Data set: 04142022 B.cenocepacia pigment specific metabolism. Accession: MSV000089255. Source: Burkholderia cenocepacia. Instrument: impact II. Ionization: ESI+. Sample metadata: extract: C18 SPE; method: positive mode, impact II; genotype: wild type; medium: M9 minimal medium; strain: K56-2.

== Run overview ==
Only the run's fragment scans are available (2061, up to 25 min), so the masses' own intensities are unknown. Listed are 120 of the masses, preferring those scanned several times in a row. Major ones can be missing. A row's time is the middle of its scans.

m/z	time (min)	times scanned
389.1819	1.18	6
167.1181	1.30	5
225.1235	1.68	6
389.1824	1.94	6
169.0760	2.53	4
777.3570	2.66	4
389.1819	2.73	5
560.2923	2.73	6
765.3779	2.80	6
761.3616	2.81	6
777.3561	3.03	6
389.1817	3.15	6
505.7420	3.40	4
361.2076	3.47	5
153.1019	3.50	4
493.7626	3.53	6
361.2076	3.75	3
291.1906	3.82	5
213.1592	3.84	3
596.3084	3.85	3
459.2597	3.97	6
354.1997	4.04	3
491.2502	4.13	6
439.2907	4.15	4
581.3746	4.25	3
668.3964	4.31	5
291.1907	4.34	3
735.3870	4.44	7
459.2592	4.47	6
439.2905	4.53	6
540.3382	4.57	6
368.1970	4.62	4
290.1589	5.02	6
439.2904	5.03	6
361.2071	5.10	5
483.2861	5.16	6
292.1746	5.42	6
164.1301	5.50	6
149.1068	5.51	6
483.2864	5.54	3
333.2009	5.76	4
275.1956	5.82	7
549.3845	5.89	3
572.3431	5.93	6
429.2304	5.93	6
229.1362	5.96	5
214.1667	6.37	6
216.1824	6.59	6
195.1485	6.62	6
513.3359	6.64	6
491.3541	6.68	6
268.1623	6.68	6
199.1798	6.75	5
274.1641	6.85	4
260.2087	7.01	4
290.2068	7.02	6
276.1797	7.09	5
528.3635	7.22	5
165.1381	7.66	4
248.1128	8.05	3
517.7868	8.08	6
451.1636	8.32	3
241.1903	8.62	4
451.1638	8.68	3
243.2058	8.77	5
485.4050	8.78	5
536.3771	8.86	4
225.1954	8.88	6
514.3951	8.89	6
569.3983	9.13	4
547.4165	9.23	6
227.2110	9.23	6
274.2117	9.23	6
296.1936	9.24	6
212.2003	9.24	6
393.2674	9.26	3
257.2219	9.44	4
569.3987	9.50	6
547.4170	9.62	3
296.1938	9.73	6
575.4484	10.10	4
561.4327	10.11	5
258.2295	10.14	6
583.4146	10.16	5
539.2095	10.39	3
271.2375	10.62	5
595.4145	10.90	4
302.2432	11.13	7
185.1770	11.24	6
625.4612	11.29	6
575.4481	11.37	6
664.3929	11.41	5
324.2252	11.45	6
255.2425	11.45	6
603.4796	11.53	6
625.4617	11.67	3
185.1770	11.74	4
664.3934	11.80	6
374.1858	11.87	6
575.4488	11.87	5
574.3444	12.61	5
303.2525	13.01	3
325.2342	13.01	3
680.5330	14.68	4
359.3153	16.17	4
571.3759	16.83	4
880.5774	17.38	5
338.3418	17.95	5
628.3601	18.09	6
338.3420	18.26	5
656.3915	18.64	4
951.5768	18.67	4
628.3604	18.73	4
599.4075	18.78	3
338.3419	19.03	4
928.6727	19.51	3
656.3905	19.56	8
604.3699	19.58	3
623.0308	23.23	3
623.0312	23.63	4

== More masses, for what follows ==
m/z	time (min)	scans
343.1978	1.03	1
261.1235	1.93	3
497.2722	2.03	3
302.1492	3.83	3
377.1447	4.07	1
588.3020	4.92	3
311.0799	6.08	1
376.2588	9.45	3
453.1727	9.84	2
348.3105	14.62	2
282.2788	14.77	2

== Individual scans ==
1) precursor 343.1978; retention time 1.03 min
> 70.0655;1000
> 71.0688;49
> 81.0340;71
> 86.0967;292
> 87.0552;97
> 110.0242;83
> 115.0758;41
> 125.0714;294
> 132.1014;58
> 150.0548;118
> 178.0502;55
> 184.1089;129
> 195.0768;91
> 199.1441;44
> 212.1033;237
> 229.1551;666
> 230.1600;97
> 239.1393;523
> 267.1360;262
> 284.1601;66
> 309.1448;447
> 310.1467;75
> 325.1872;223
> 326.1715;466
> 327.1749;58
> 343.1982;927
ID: [M+H]+ of C15H26N4O5; a weak lead is Asn-Pro-Ile, CCC(C)C(NC(=O)C1CCCN1C(=O)C(N)CC(N)=O)C(=O)O or something close to it.
Chance of each structure for C15H26N4O5 [M+H]+: Asn-Pro-Ile, CCC(C)C(NC(=O)C1CCCN1C(=O)C(N)CC(N)=O)C(=O)O, p=14%; Asn-Pro-Leu, CC(C)CC(NC(=O)C1CCCN1C(=O)C(N)CC(N)=O)C(=O)O, p=8%; other, p=78%
Peak assignments: 343.1982 = precursor; 326.1715 = C15H24N3O5+ loss of NH3; 325.1872 = C15H25N4O4+ loss of H2O; 284.1601 = C13H22N3O4+ loss of C2H5NO; 267.1360 = C13H19N2O4+ loss of C2H8N2O; 239.1393 = C12H19N2O3+; 229.1551 = C11H21N2O3+; 212.1033 = C9H14N3O3+; 199.1441 = C10H19N2O2+; 195.0768 = C9H11N2O3+; 184.1089 = C8H14N3O2+; 178.0502 = C9H8NO3+; 150.0548 = C8H8NO2+; 132.1014 = C6H14NO2+; 125.0714 = C6H9N2O+; 115.0758 = C6H11O2+; 110.0242 = C5H4NO2+; 87.0552 = C3H7N2O+; 86.0967 = C5H12N+; 81.0340 = C5H5O+; 70.0655 = C4H8N+

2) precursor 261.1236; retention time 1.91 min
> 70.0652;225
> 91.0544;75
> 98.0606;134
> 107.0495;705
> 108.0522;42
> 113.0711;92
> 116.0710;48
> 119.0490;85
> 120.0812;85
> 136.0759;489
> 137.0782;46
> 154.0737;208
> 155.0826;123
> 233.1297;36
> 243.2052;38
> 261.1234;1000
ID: Level 2: cyclo(tyrosyl-prolyl) | C14H16N2O3 | [M+H]+ | O=C1C(Cc2ccc(O)cc2)N=C(O)C2CCCN12.
Peak assignments: 261.1234 = precursor; 233.1297 = C13H17N2O2+ loss of CO; 155.0826 = C7H11N2O2+ from *C1N=C(O)C2CCCN2C1=O; 136.0759 = C8H10NO+ tyrosine immonium; 119.0490 = C8H7O+; 113.0711 = C5H9N2O+; 107.0495 = C7H7O+ hydroxybenzyl; 98.0606 = C5H8NO+; 91.0544 = C7H7+ benzyl/tropylium; 70.0652 = C4H8N+ pyrrolinium (proline/pyrrolidine immonium)

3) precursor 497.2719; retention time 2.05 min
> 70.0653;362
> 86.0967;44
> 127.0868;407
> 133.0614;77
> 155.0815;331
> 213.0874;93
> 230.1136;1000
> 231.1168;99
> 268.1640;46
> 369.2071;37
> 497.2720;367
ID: [M+H]+ of C22H36N6O7; a weak lead is CCC(C)C(NC(=O)C1CCCN1C(=O)CN)C(=O)N1CCCC1C(=O)NC(CC(N)=O)C(=O)O or something close to it. Class: Polypeptides.
Chance of each structure for C22H36N6O7 [M+H]+: CCC(C)C(NC(=O)C1CCCN1C(=O)CN)C(=O)N1CCCC1C(=O)NC(CC(N)=O)C(=O)O, p=20%; CC(C)CC(NC(=O)C1CCCN1C(=O)CN)C(=O)N1CCCC1C(=O)NC(CC(N)=O)C(=O)O (in silico), p=6%; other, p=74%
Peak assignments: 497.2720 = precursor; 230.1136 = C9H16N3O4+; 155.0815 = C7H11N2O2+; 133.0614 = C4H9N2O3+; 127.0868 = C6H11N2O+; 86.0967 = C5H12N+; 70.0653 = C4H8N+

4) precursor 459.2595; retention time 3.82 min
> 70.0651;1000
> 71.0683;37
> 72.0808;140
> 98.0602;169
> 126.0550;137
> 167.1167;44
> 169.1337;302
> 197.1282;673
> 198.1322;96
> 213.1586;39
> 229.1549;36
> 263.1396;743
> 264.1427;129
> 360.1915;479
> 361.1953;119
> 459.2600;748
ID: Likely formula C24H34N4O5 ([M+H]+, ion C24H35N4O5+).
Chance of each structure for C24H34N4O5 [M+H]+: CC(C)C(N)C(=O)N1CCCC1C(=O)N1CCCC1C(=O)NC(Cc1ccccc1)C(=O)O (in silico), p=22%; other, p=78%
Peak assignments: 459.2600 = precursor; 360.1915 = C19H26N3O4+ loss of C5H9NO; 263.1396 = C14H19N2O3+; 197.1282 = C10H17N2O2+; 169.1337 = C9H17N2O+; 167.1167 = C9H15N2O+; 126.0550 = C6H8NO2+; 98.0602 = C5H8NO+; 72.0808 = C4H10N+; 70.0651 = C4H8N+

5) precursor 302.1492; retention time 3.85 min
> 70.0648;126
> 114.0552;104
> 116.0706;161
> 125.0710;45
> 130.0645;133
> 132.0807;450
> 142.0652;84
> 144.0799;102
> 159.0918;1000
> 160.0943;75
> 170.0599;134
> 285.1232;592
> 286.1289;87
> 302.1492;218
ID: C16H19N3O3, [M+H]+: trp-pro or an isomer (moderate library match). NC(Cc1c[nH]c2ccccc12)C(=O)N1CCCC1C(=O)O.
Peak assignments: 302.1492 = precursor; 285.1232 = C16H17N2O3+ loss of NH3; 170.0599 = C11H8NO+; 159.0918 = C10H11N2+; 144.0799 = C10H10N+; 132.0807 = C9H10N+

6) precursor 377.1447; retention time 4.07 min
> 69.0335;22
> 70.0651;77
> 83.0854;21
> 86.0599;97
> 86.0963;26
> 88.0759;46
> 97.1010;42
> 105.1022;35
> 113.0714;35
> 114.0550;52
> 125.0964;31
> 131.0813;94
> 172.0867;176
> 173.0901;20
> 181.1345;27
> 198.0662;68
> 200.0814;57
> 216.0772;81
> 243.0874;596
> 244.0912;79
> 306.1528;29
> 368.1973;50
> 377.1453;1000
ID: [M+H]+ of C17H20N4O6. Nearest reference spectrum Riboflavin, Cc1cc2nc3c(=O)[nH]c(=O)nc-3n(CC(O)C(O)C(O)CO)c2cc1C; the fit is partial, so an isomer is as likely.
Peak assignments: 377.1453 = precursor; 216.0772 = C11H10N3O2+; 200.0814 = C11H10N3O+; 198.0662 = C11H8N3O+; 172.0867 = C10H10N3+; 69.0335 = C4H5O+

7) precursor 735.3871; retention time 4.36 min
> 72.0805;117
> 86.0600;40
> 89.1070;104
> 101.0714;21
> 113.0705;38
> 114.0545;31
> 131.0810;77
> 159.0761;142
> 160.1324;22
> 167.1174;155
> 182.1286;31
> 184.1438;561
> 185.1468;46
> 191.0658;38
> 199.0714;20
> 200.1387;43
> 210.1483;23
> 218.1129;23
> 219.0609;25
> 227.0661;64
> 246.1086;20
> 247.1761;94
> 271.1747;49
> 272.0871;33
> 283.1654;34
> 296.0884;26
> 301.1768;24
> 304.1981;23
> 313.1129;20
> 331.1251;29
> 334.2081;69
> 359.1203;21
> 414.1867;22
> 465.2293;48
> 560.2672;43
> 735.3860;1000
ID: Likely formula C30H54N8O13 ([M+H]+, ion C30H55N8O13+).
Peak assignments: 735.3860 = precursor; 334.2081 = C13H28N5O5+; 304.1981 = C12H26N5O4+; 247.1761 = C10H23N4O3+; 218.1129 = C8H16N3O4+; 210.1483 = C12H20NO2+; 200.1387 = C9H18N3O2+; 191.0658 = C6H11N2O5+; 184.1438 = C9H18N3O+; 182.1286 = C9H16N3O+; 167.1174 = C9H15N2O+; 159.0761 = C6H11N2O3+; 131.0810 = C5H11N2O2+; 114.0545 = C5H8NO2+; 113.0705 = C5H9N2O+; 89.1070 = C4H13N2+; 86.0600 = C4H8NO+; 72.0805 = C4H10N+

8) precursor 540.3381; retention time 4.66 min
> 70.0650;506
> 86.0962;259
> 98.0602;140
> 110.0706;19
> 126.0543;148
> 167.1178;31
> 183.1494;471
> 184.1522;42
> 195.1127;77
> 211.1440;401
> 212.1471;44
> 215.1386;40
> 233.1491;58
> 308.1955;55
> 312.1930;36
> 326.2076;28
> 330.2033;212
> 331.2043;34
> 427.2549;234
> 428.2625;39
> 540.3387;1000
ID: [M+H]+ of C26H45N5O7; a weak lead is CCC(C)C(N)C(=O)N1CCCC1C(=O)N1CCCC1C(=O)NC(CC(C)C)C(=O)NC(C(=O)O)C(C)O or something close to it.
Chance of each structure for C26H45N5O7 [M+H]+: CCC(C)C(N)C(=O)N1CCCC1C(=O)N1CCCC1C(=O)NC(CC(C)C)C(=O)NC(C(=O)O)C(C)O, p=28%; CCC(C)C(N)C(=O)N1CCCC1C(=O)N1CCCC1C(=O)NC(C(=O)NC(C(=O)O)C(C)O)C(C)CC (in silico), p=3%; CC(C)CC(N)C(=O)N1CCCC1C(=O)N1CCCC1C(=O)NC(CC(C)C)C(=O)NC(C(=O)O)C(C)O (in silico), p=3%; other, p=66%
Peak assignments: 540.3387 = precursor; 427.2549 = C20H35N4O6+; 330.2033 = C15H28N3O5+; 326.2076 = C16H28N3O4+; 312.1930 = C15H26N3O4+; 233.1491 = C10H21N2O4+; 215.1386 = C10H19N2O3+; 211.1440 = C11H19N2O2+; 195.1127 = C10H15N2O2+; 183.1494 = C10H19N2O+; 167.1178 = C9H15N2O+; 126.0543 = C6H8NO2+; 98.0602 = C5H8NO+; 86.0962 = C5H12N+; 70.0650 = C4H8N+

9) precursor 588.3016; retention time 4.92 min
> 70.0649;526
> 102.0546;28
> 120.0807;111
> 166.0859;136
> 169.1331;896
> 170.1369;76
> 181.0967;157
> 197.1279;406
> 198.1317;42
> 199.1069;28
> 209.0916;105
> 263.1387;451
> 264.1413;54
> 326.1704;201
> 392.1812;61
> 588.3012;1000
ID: Likely CC(C)C(NC(=O)C1CCCN1)C(=O)NC(CCC(=O)O)C(=O)N1CCCC1C(=O)NC(Cc1ccccc1)C(=O)O or a close isomer (C29H41N5O8, [M+H]+).
Peak assignments: 588.3012 = precursor; 392.1812 = C19H26N3O6+; 326.1704 = C15H24N3O5+; 263.1387 = C14H19N2O3+; 209.0916 = C10H13N2O3+; 197.1279 = C10H17N2O2+; 181.0967 = C9H13N2O2+; 169.1331 = C9H17N2O+; 166.0859 = C9H12NO2+; 120.0807 = C8H10N+; 70.0649 = C4H8N+

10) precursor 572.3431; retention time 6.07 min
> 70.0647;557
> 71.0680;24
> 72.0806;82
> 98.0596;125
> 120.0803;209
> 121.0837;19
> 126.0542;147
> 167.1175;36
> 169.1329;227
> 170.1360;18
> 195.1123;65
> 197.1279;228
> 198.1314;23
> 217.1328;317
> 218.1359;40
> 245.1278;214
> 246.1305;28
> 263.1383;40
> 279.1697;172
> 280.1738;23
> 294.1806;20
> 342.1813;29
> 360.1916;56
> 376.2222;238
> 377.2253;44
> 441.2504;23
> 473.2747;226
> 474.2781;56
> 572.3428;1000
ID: [M+H]+ of C30H45N5O6; a weak lead is CC(C)CC(NC(=O)C(Cc1ccccc1)NC(=O)C1CCCN1C(=O)C1CCCN1C(=O)C(N)C(C)C)C(=O)O or something close to it.
Peak assignments: 572.3428 = precursor; 473.2747 = C25H37N4O5+ loss of C5H9NO; 360.1916 = C19H26N3O4+; 342.1813 = C19H24N3O3+; 279.1697 = C15H23N2O3+; 263.1383 = C14H19N2O3+; 245.1278 = C14H17N2O2+; 217.1328 = C13H17N2O+; 197.1279 = C10H17N2O2+; 195.1123 = C10H15N2O2+; 169.1329 = C9H17N2O+; 167.1175 = C9H15N2O+; 126.0542 = C6H8NO2+; 120.0803 = C8H10N+; 98.0596 = C5H8NO+; 72.0806 = C4H10N+; 70.0647 = C4H8N+

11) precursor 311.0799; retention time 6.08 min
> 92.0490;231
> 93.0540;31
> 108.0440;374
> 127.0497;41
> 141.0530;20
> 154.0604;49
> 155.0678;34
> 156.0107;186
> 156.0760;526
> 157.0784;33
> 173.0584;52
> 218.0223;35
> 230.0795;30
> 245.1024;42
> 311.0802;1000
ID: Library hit: Sulfadimethoxine; C12H14N4O4S; [M+H]+; COc1cc(NS(=O)(=O)c2ccc(N)cc2)nc(OC)n1. Alternative with the same formula: Sulfadoxine (COc1ncnc(NS(=O)(=O)c2ccc(N)cc2)c1OC).
Peak assignments: 311.0802 = precursor; 245.1024 = C12H13N4O2+ loss of H2O2S; 218.0223 = C6H8N3O4S+ loss of C6H7N; 156.0760 = C6H10N3O2+; 156.0107 = C6H6NO2S+; 154.0604 = C6H8N3O2+; 127.0497 = C5H7N2O2+; 108.0440 = C6H6NO+; 92.0490 = C6H6N+

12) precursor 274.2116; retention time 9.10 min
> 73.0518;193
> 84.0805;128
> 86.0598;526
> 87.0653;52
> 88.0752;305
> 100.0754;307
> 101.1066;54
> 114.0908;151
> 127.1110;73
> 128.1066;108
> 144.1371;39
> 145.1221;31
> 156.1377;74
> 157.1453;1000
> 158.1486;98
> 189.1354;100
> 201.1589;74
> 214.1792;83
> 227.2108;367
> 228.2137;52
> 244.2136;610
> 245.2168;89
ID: Neutral formula C13H27N3O3 ([M+H]+); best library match Fragin, SMILES CCCCCCCC(=O)NCC(C(C)C)[N+]([O-])=NO.
Peak assignments: 214.1792 = C12H24NO2+ loss of CH4N2O; 201.1589 = C10H21N2O2+ loss of C3H7NO; 156.1377 = C9H18NO+ from *CNC(=O)CCCCCCC; 145.1221 = C8H17O2+; 144.1371 = C8H18NO+ from *NC(=O)CCCCCCC; 128.1066 = C7H14NO+; 127.1110 = C8H15O+ from *C(=O)CCCCCCC; 114.0908 = C6H12NO+; 101.1066 = C5H13N2+; 100.0754 = C5H10NO+; 88.0752 = C4H10NO+; 86.0598 = C4H8NO+; 84.0805 = C5H10N+

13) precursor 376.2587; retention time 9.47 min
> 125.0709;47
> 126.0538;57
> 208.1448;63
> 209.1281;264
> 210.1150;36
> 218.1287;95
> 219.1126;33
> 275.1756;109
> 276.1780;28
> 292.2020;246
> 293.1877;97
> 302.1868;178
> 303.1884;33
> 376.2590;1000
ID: Likely CC(C)(C)C(=O)Nc1cc(NC(=O)C(C)(C)C)cc(NC(=O)C(C)(C)C)c1 (C21H33N3O3, [M+H]+). Class: Benzene and substituted derivatives.
Chance of each structure for C21H33N3O3 [M+H]+: CC(C)(C)C(=O)Nc1cc(NC(=O)C(C)(C)C)cc(NC(=O)C(C)(C)C)c1, p=71%; other, p=29%
Peak assignments: 376.2590 = precursor; 302.1868 = C17H24N3O2+ loss of C4H10O; 292.2020 = C16H26N3O2+ from *Nc1cc(NC(=O)C(C)(C)C)cc(NC(=O)C(C)(C)C)c1; 275.1756 = C16H23N2O2+ from *c1cc(NC(=O)C(C)(C)C)cc(NC(=O)C(C)(C)C)c1; 219.1126 = C12H15N2O2+; 218.1287 = C12H16N3O+; 209.1281 = C11H17N2O2+; 208.1448 = C11H18N3O+; 126.0538 = C6H8NO2+; 125.0709 = C6H9N2O+

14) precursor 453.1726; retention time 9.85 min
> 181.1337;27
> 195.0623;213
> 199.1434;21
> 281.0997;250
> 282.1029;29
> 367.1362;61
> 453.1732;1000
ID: [M+Na]+ of C20H30O10; best candidate, uncertain: CC1CC(=O)OC(C)CC(=O)OC(C)CC(=O)OC(C)CC(=O)OC(C)CC(=O)O1.
Chance of each structure for C20H30O10 [M+Na]+: CC1CC(=O)OC(C)CC(=O)OC(C)CC(=O)OC(C)CC(=O)OC(C)CC(=O)O1, p=51%; CCC1OC(=O)C(CC)OC(=O)C(CC)OC(=O)C(CC)OC(=O)C(CC)OC1=O, p=4%; other, p=45%
Peak assignments: 453.1732 = precursor; 195.0623 = C8H12NaO4+

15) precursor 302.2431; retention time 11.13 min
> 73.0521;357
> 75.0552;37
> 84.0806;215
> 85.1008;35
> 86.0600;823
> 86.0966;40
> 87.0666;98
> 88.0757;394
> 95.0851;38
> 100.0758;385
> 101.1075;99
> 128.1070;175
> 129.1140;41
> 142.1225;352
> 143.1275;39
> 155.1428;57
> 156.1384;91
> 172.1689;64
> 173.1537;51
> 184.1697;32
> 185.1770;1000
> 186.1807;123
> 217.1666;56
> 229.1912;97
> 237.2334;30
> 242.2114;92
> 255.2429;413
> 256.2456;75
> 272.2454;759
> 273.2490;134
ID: Level 3: related to the [M+H]+ ion of Fragin, CCCCCCCC(=O)NCC(C(C)C)[N+]([O-])=NO, with +C2H4 (+28.0313 Da). Likely C15H31N3O3, observed as [M+H]+. Likely change: C2H4 more (chain two carbons longer, or two methyls).
Peak assignments: 242.2114 = C14H28NO2+ loss of CH4N2O; 229.1912 = C12H25N2O2+ loss of C3H7NO; 184.1697 = C11H22NO+; 173.1537 = C10H21O2+; 172.1689 = C10H22NO+; 156.1384 = C9H18NO+; 155.1428 = C10H19O+; 142.1225 = C8H16NO+; 128.1070 = C7H14NO+; 101.1075 = C5H13N2+; 100.0758 = C5H10NO+; 88.0757 = C4H10NO+; 86.0966 = C5H12N+; 86.0600 = C4H8NO+; 84.0806 = C5H10N+

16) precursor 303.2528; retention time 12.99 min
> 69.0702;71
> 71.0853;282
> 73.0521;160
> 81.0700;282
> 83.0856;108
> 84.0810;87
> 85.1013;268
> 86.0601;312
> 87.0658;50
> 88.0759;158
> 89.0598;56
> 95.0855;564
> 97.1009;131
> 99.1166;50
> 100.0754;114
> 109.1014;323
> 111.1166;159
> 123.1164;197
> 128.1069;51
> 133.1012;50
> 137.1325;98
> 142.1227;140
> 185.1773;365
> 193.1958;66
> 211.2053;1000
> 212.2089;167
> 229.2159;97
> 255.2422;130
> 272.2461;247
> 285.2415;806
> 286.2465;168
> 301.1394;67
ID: Tentatively the lipid MG 14:0 (C17H34O4, [M+H]+).
Peak assignments: 285.2415 = C17H33O3+ loss of H2O; 229.2159 = C14H29O2+ loss of C3H6O2; 211.2053 = C14H27O+ loss of C3H8O3; 193.1958 = C14H25+; 137.1325 = C10H17+; 133.1012 = C10H13+; 123.1164 = C9H15+; 111.1166 = C8H15+; 109.1014 = C8H13+; 99.1166 = C7H15+; 97.1009 = C7H13+; 95.0855 = C7H11+; 85.1013 = C6H13+; 83.0856 = C6H11+; 81.0700 = C6H9+; 71.0853 = C5H11+; 69.0702 = C5H9+

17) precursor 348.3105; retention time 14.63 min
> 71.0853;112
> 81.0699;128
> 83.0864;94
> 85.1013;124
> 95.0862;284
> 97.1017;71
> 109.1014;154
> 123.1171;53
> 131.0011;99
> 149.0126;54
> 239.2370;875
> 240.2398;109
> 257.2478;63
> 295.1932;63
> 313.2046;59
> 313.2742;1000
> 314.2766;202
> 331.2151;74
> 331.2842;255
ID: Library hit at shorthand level: MG 16:0 | C19H38O4 | [M+NH4]+.
Peak assignments: 331.2842 = C19H39O4+ loss of NH3; 313.2742 = C19H37O3+ loss of H2O + NH3; 257.2478 = C16H33O2+ loss of C3H9NO2; 239.2370 = C16H31O+; 123.1171 = C9H15+; 109.1014 = C8H13+; 97.1017 = C7H13+; 95.0862 = C7H11+; 85.1013 = C6H13+; 83.0864 = C6H11+; 81.0699 = C6H9+; 71.0853 = C5H11+

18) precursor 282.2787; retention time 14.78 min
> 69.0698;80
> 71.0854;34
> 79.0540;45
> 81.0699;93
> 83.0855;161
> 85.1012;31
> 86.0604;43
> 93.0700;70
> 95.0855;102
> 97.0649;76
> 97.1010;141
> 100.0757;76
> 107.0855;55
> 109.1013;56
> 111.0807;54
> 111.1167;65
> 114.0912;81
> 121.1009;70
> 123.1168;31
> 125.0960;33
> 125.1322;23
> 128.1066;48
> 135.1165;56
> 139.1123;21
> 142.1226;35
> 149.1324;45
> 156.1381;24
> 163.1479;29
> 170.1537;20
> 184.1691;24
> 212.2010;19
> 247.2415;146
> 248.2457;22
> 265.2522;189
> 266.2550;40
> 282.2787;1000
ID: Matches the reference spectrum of FA 18:1 amide: C18H35NO, ion [M+H]+.
Peak assignments: 282.2787 = precursor; 265.2522 = C18H33O+ loss of NH3; 247.2415 = C18H31+ loss of H2O + NH3; 156.1381 = C9H18NO+; 149.1324 = C11H17+; 142.1226 = C8H16NO+; 139.1123 = C9H15O+; 135.1165 = C10H15+; 128.1066 = C7H14NO+; 125.0960 = C8H13O+; 123.1168 = C9H15+; 121.1009 = C9H13+; 114.0912 = C6H12NO+; 111.1167 = C8H15+; 109.1013 = C8H13+; 107.0855 = C8H11+; 100.0757 = C5H10NO+; 97.1010 = C7H13+; 95.0855 = C7H11+; 93.0700 = C7H9+; 86.0604 = C4H8NO+; 85.1012 = C6H13+; 83.0855 = C6H11+; 81.0699 = C6H9+; 79.0540 = C6H7+; 71.0854 = C5H11+; 69.0698 = C5H9+

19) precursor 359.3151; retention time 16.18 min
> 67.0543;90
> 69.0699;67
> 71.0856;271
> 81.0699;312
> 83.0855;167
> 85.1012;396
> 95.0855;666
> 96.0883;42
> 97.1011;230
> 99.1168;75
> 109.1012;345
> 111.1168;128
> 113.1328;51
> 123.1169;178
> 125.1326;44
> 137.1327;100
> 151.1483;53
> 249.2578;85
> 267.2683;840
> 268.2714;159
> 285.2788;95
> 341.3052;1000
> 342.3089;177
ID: Lipid MG 18:0 (C21H42O4, [M+H]+), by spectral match.
Peak assignments: 341.3052 = C21H41O3+ loss of H2O; 285.2788 = C18H37O2+ loss of C3H6O2; 267.2683 = C18H35O+ loss of C3H8O3; 249.2578 = C18H33+; 151.1483 = C11H19+; 137.1327 = C10H17+; 125.1326 = C9H17+; 123.1169 = C9H15+; 111.1168 = C8H15+; 109.1012 = C8H13+; 99.1168 = C7H15+; 97.1011 = C7H13+; 95.0855 = C7H11+; 85.1012 = C6H13+; 83.0855 = C6H11+; 81.0699 = C6H9+; 71.0856 = C5H11+; 69.0699 = C5H9+; 67.0543 = C5H7+

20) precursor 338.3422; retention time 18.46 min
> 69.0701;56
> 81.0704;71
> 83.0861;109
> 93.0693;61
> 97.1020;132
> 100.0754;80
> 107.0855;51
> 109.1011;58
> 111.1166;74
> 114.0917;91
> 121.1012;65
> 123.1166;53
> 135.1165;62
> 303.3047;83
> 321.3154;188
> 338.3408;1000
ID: Tentative: FA 22:1 amide (C22H43NO, [M+H]+).
Peak assignments: 338.3408 = precursor; 321.3154 = C22H41O+ loss of NH3; 303.3047 = C22H39+ loss of H2O + NH3; 135.1165 = C10H15+; 121.1012 = C9H13+; 114.0917 = C6H12NO+; 111.1166 = C8H15+; 109.1011 = C8H13+; 107.0855 = C8H11+; 100.0754 = C5H10NO+; 97.1020 = C7H13+; 93.0693 = C7H9+; 83.0861 = C6H11+; 81.0704 = C6H9+; 69.0701 = C5H9+

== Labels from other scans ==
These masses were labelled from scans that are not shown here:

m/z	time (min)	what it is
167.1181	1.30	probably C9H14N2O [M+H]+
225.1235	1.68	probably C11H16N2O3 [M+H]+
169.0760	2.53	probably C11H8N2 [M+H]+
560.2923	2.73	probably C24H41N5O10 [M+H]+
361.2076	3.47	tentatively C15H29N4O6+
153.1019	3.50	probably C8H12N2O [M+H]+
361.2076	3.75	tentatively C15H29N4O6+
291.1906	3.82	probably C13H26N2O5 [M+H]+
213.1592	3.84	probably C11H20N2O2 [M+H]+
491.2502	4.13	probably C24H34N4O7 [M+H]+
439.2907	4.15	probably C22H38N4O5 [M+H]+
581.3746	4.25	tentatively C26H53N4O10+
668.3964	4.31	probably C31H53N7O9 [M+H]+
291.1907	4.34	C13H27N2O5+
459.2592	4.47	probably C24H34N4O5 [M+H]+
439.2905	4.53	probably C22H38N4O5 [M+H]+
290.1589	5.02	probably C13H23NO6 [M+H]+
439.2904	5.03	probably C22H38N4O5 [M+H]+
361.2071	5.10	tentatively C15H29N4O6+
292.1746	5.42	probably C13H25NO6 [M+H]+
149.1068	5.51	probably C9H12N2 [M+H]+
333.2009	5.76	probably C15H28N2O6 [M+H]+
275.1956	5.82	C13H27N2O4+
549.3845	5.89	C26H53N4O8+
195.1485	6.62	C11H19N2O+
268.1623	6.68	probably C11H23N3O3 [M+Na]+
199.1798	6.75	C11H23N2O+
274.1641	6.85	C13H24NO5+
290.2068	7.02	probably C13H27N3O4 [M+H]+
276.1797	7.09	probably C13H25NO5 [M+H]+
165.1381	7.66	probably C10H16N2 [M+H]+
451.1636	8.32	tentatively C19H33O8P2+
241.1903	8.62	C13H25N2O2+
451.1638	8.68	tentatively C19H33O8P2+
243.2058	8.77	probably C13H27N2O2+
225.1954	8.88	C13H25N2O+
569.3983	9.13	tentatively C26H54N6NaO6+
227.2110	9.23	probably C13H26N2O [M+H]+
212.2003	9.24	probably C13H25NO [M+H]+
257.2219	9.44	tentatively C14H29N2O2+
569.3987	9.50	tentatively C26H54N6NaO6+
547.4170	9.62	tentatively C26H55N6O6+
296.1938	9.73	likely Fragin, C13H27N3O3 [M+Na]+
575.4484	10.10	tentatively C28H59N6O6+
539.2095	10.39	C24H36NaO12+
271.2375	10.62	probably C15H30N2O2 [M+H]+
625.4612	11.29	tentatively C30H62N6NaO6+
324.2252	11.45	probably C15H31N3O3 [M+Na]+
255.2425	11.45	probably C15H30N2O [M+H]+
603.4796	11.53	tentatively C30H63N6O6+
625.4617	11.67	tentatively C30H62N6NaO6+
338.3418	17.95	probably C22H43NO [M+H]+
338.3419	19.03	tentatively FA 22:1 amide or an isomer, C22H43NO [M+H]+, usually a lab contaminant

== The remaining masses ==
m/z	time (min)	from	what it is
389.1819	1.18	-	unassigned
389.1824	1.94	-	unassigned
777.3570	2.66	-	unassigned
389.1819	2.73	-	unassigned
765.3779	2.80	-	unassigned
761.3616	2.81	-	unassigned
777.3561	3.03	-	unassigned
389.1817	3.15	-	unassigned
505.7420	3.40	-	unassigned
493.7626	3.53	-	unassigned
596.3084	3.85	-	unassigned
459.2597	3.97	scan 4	probably C24H34N4O5 [M+H]+
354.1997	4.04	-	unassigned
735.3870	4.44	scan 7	probably C30H54N8O13 [M+H]+
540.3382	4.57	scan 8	tentatively CCC(C)C(N)C(=O)N1CCCC1C(=O)N1CCCC1C(=O)NC(CC(C)C)C(=O)NC(C(=O)O)C(C)O or an isomer, C26H45N5O7 [M+H]+
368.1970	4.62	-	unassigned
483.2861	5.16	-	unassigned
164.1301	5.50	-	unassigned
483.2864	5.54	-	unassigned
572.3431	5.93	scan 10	tentatively CC(C)CC(NC(=O)C(Cc1ccccc1)NC(=O)C1CCCN1C(=O)C1CCCN1C(=O)C(N)C(C)C)C(=O)O or an isomer, C30H45N5O6 [M+H]+
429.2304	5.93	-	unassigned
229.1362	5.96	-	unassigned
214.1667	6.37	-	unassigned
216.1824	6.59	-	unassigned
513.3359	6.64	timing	probably [2M+Na]+ of the molecule that gives 268.1623 (C11H23N3O3)
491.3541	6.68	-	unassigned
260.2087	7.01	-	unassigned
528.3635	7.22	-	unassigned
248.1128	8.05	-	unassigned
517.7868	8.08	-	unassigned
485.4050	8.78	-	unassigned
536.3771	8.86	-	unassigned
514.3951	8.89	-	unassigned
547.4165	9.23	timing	probably [2M+H]+ of the molecule that gives 274.2117 (putatively Fragin)
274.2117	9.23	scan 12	putatively Fragin, C13H27N3O3 [M+H]+
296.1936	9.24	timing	probably [M+Na]+ of the molecule that gives 274.2117 (putatively Fragin)
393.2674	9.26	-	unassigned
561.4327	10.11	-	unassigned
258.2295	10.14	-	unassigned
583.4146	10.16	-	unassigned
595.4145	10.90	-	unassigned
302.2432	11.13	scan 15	probably C15H31N3O3 [M+H]+
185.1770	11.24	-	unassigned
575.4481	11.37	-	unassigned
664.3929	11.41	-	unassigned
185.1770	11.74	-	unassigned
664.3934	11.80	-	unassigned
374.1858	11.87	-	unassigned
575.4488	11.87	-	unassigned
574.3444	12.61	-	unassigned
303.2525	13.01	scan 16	tentatively MG 14:0, C17H34O4 [M+H]+
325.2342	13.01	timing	probably [M+Na]+ of the molecule that gives 303.2525 (tentatively MG 14:0)
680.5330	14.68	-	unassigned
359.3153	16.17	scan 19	putatively MG 18:0, C21H42O4 [M+H]+
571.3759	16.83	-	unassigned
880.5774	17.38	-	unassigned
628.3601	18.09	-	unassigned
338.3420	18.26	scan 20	tentatively FA 22:1 amide or an isomer, C22H43NO [M+H]+, usually a lab contaminant
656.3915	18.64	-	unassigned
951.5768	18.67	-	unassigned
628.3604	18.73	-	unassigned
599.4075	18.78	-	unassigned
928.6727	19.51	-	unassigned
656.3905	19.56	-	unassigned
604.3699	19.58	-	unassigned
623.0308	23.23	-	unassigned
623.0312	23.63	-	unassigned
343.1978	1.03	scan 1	tentatively Asn-Pro-Ile or an isomer, C15H26N4O5 [M+H]+
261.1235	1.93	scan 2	putatively cyclo(tyrosyl-prolyl), C14H16N2O3 [M+H]+
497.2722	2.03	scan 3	tentatively CCC(C)C(NC(=O)C1CCCN1C(=O)CN)C(=O)N1CCCC1C(=O)NC(CC(N)=O)C(=O)O or an isomer, C22H36N6O7 [M+H]+
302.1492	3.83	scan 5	tentatively trp-pro or an isomer, C16H19N3O3 [M+H]+
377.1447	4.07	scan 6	tentatively Riboflavin or an isomer, C17H20N4O6 [M+H]+
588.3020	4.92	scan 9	likely CC(C)C(NC(=O)C1CCCN1)C(=O)NC(CCC(=O)O)C(=O)N1CCCC1C(=O)NC(Cc1ccccc1)C(=O)O or an isomer, C29H41N5O8 [M+H]+
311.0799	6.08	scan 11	putatively Sulfadimethoxine or an isomer, C12H14N4O4S [M+H]+, often an added standard
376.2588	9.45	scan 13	likely CC(C)(C)C(=O)Nc1cc(NC(=O)C(C)(C)C)cc(NC(=O)C(C)(C)C)c1, C21H33N3O3 [M+H]+, usually a lab contaminant
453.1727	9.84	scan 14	tentatively CC1CC(=O)OC(C)CC(=O)OC(C)CC(=O)OC(C)CC(=O)OC(C)CC(=O)O1, C20H30O10 [M+Na]+, usually a lab contaminant
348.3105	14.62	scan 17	putatively MG 16:0, C19H38O4 [M+NH4]+
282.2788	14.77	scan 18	putatively FA 18:1 amide, C18H35NO [M+H]+, usually a lab contaminant

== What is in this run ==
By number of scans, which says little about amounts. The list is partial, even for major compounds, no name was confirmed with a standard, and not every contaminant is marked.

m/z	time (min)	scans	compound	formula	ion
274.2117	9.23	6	putatively Fragin	C13H27N3O3	[M+H]+
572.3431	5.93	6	tentatively CC(C)CC(NC(=O)C(Cc1ccccc1)NC(=O)C1CCCN1C(=O)C1CCCN1C(=O)C(N)C(C)C)C(=O)O or an isomer	C30H45N5O6	[M+H]+
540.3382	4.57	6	tentatively CCC(C)C(N)C(=O)N1CCCC1C(=O)N1CCCC1C(=O)NC(CC(C)C)C(=O)NC(C(=O)O)C(C)O or an isomer	C26H45N5O7	[M+H]+
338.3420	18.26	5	tentatively FA 22:1 amide or an isomer, usually a lab contaminant	C22H43NO	[M+H]+
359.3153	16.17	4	putatively MG 18:0	C21H42O4	[M+H]+
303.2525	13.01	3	tentatively MG 14:0	C17H34O4	[M+H]+
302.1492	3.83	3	tentatively trp-pro or an isomer	C16H19N3O3	[M+H]+
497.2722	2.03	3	tentatively CCC(C)C(NC(=O)C1CCCN1C(=O)CN)C(=O)N1CCCC1C(=O)NC(CC(N)=O)C(=O)O or an isomer	C22H36N6O7	[M+H]+
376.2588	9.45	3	likely CC(C)(C)C(=O)Nc1cc(NC(=O)C(C)(C)C)cc(NC(=O)C(C)(C)C)c1, usually a lab contaminant	C21H33N3O3	[M+H]+
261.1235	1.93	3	putatively cyclo(tyrosyl-prolyl)	C14H16N2O3	[M+H]+
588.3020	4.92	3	likely CC(C)C(NC(=O)C1CCCN1)C(=O)NC(CCC(=O)O)C(=O)N1CCCC1C(=O)NC(Cc1ccccc1)C(=O)O or an isomer	C29H41N5O8	[M+H]+
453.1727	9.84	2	tentatively CC1CC(=O)OC(C)CC(=O)OC(C)CC(=O)OC(C)CC(=O)OC(C)CC(=O)O1, usually a lab contaminant	C20H30O10	[M+Na]+
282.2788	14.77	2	putatively FA 18:1 amide, usually a lab contaminant	C18H35NO	[M+H]+
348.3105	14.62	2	putatively MG 16:0	C19H38O4	[M+NH4]+
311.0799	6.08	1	putatively Sulfadimethoxine or an isomer, often an added standard	C12H14N4O4S	[M+H]+
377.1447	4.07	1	tentatively Riboflavin or an isomer	C17H20N4O6	[M+H]+
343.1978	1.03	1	tentatively Asn-Pro-Ile or an isomer	C15H26N4O5	[M+H]+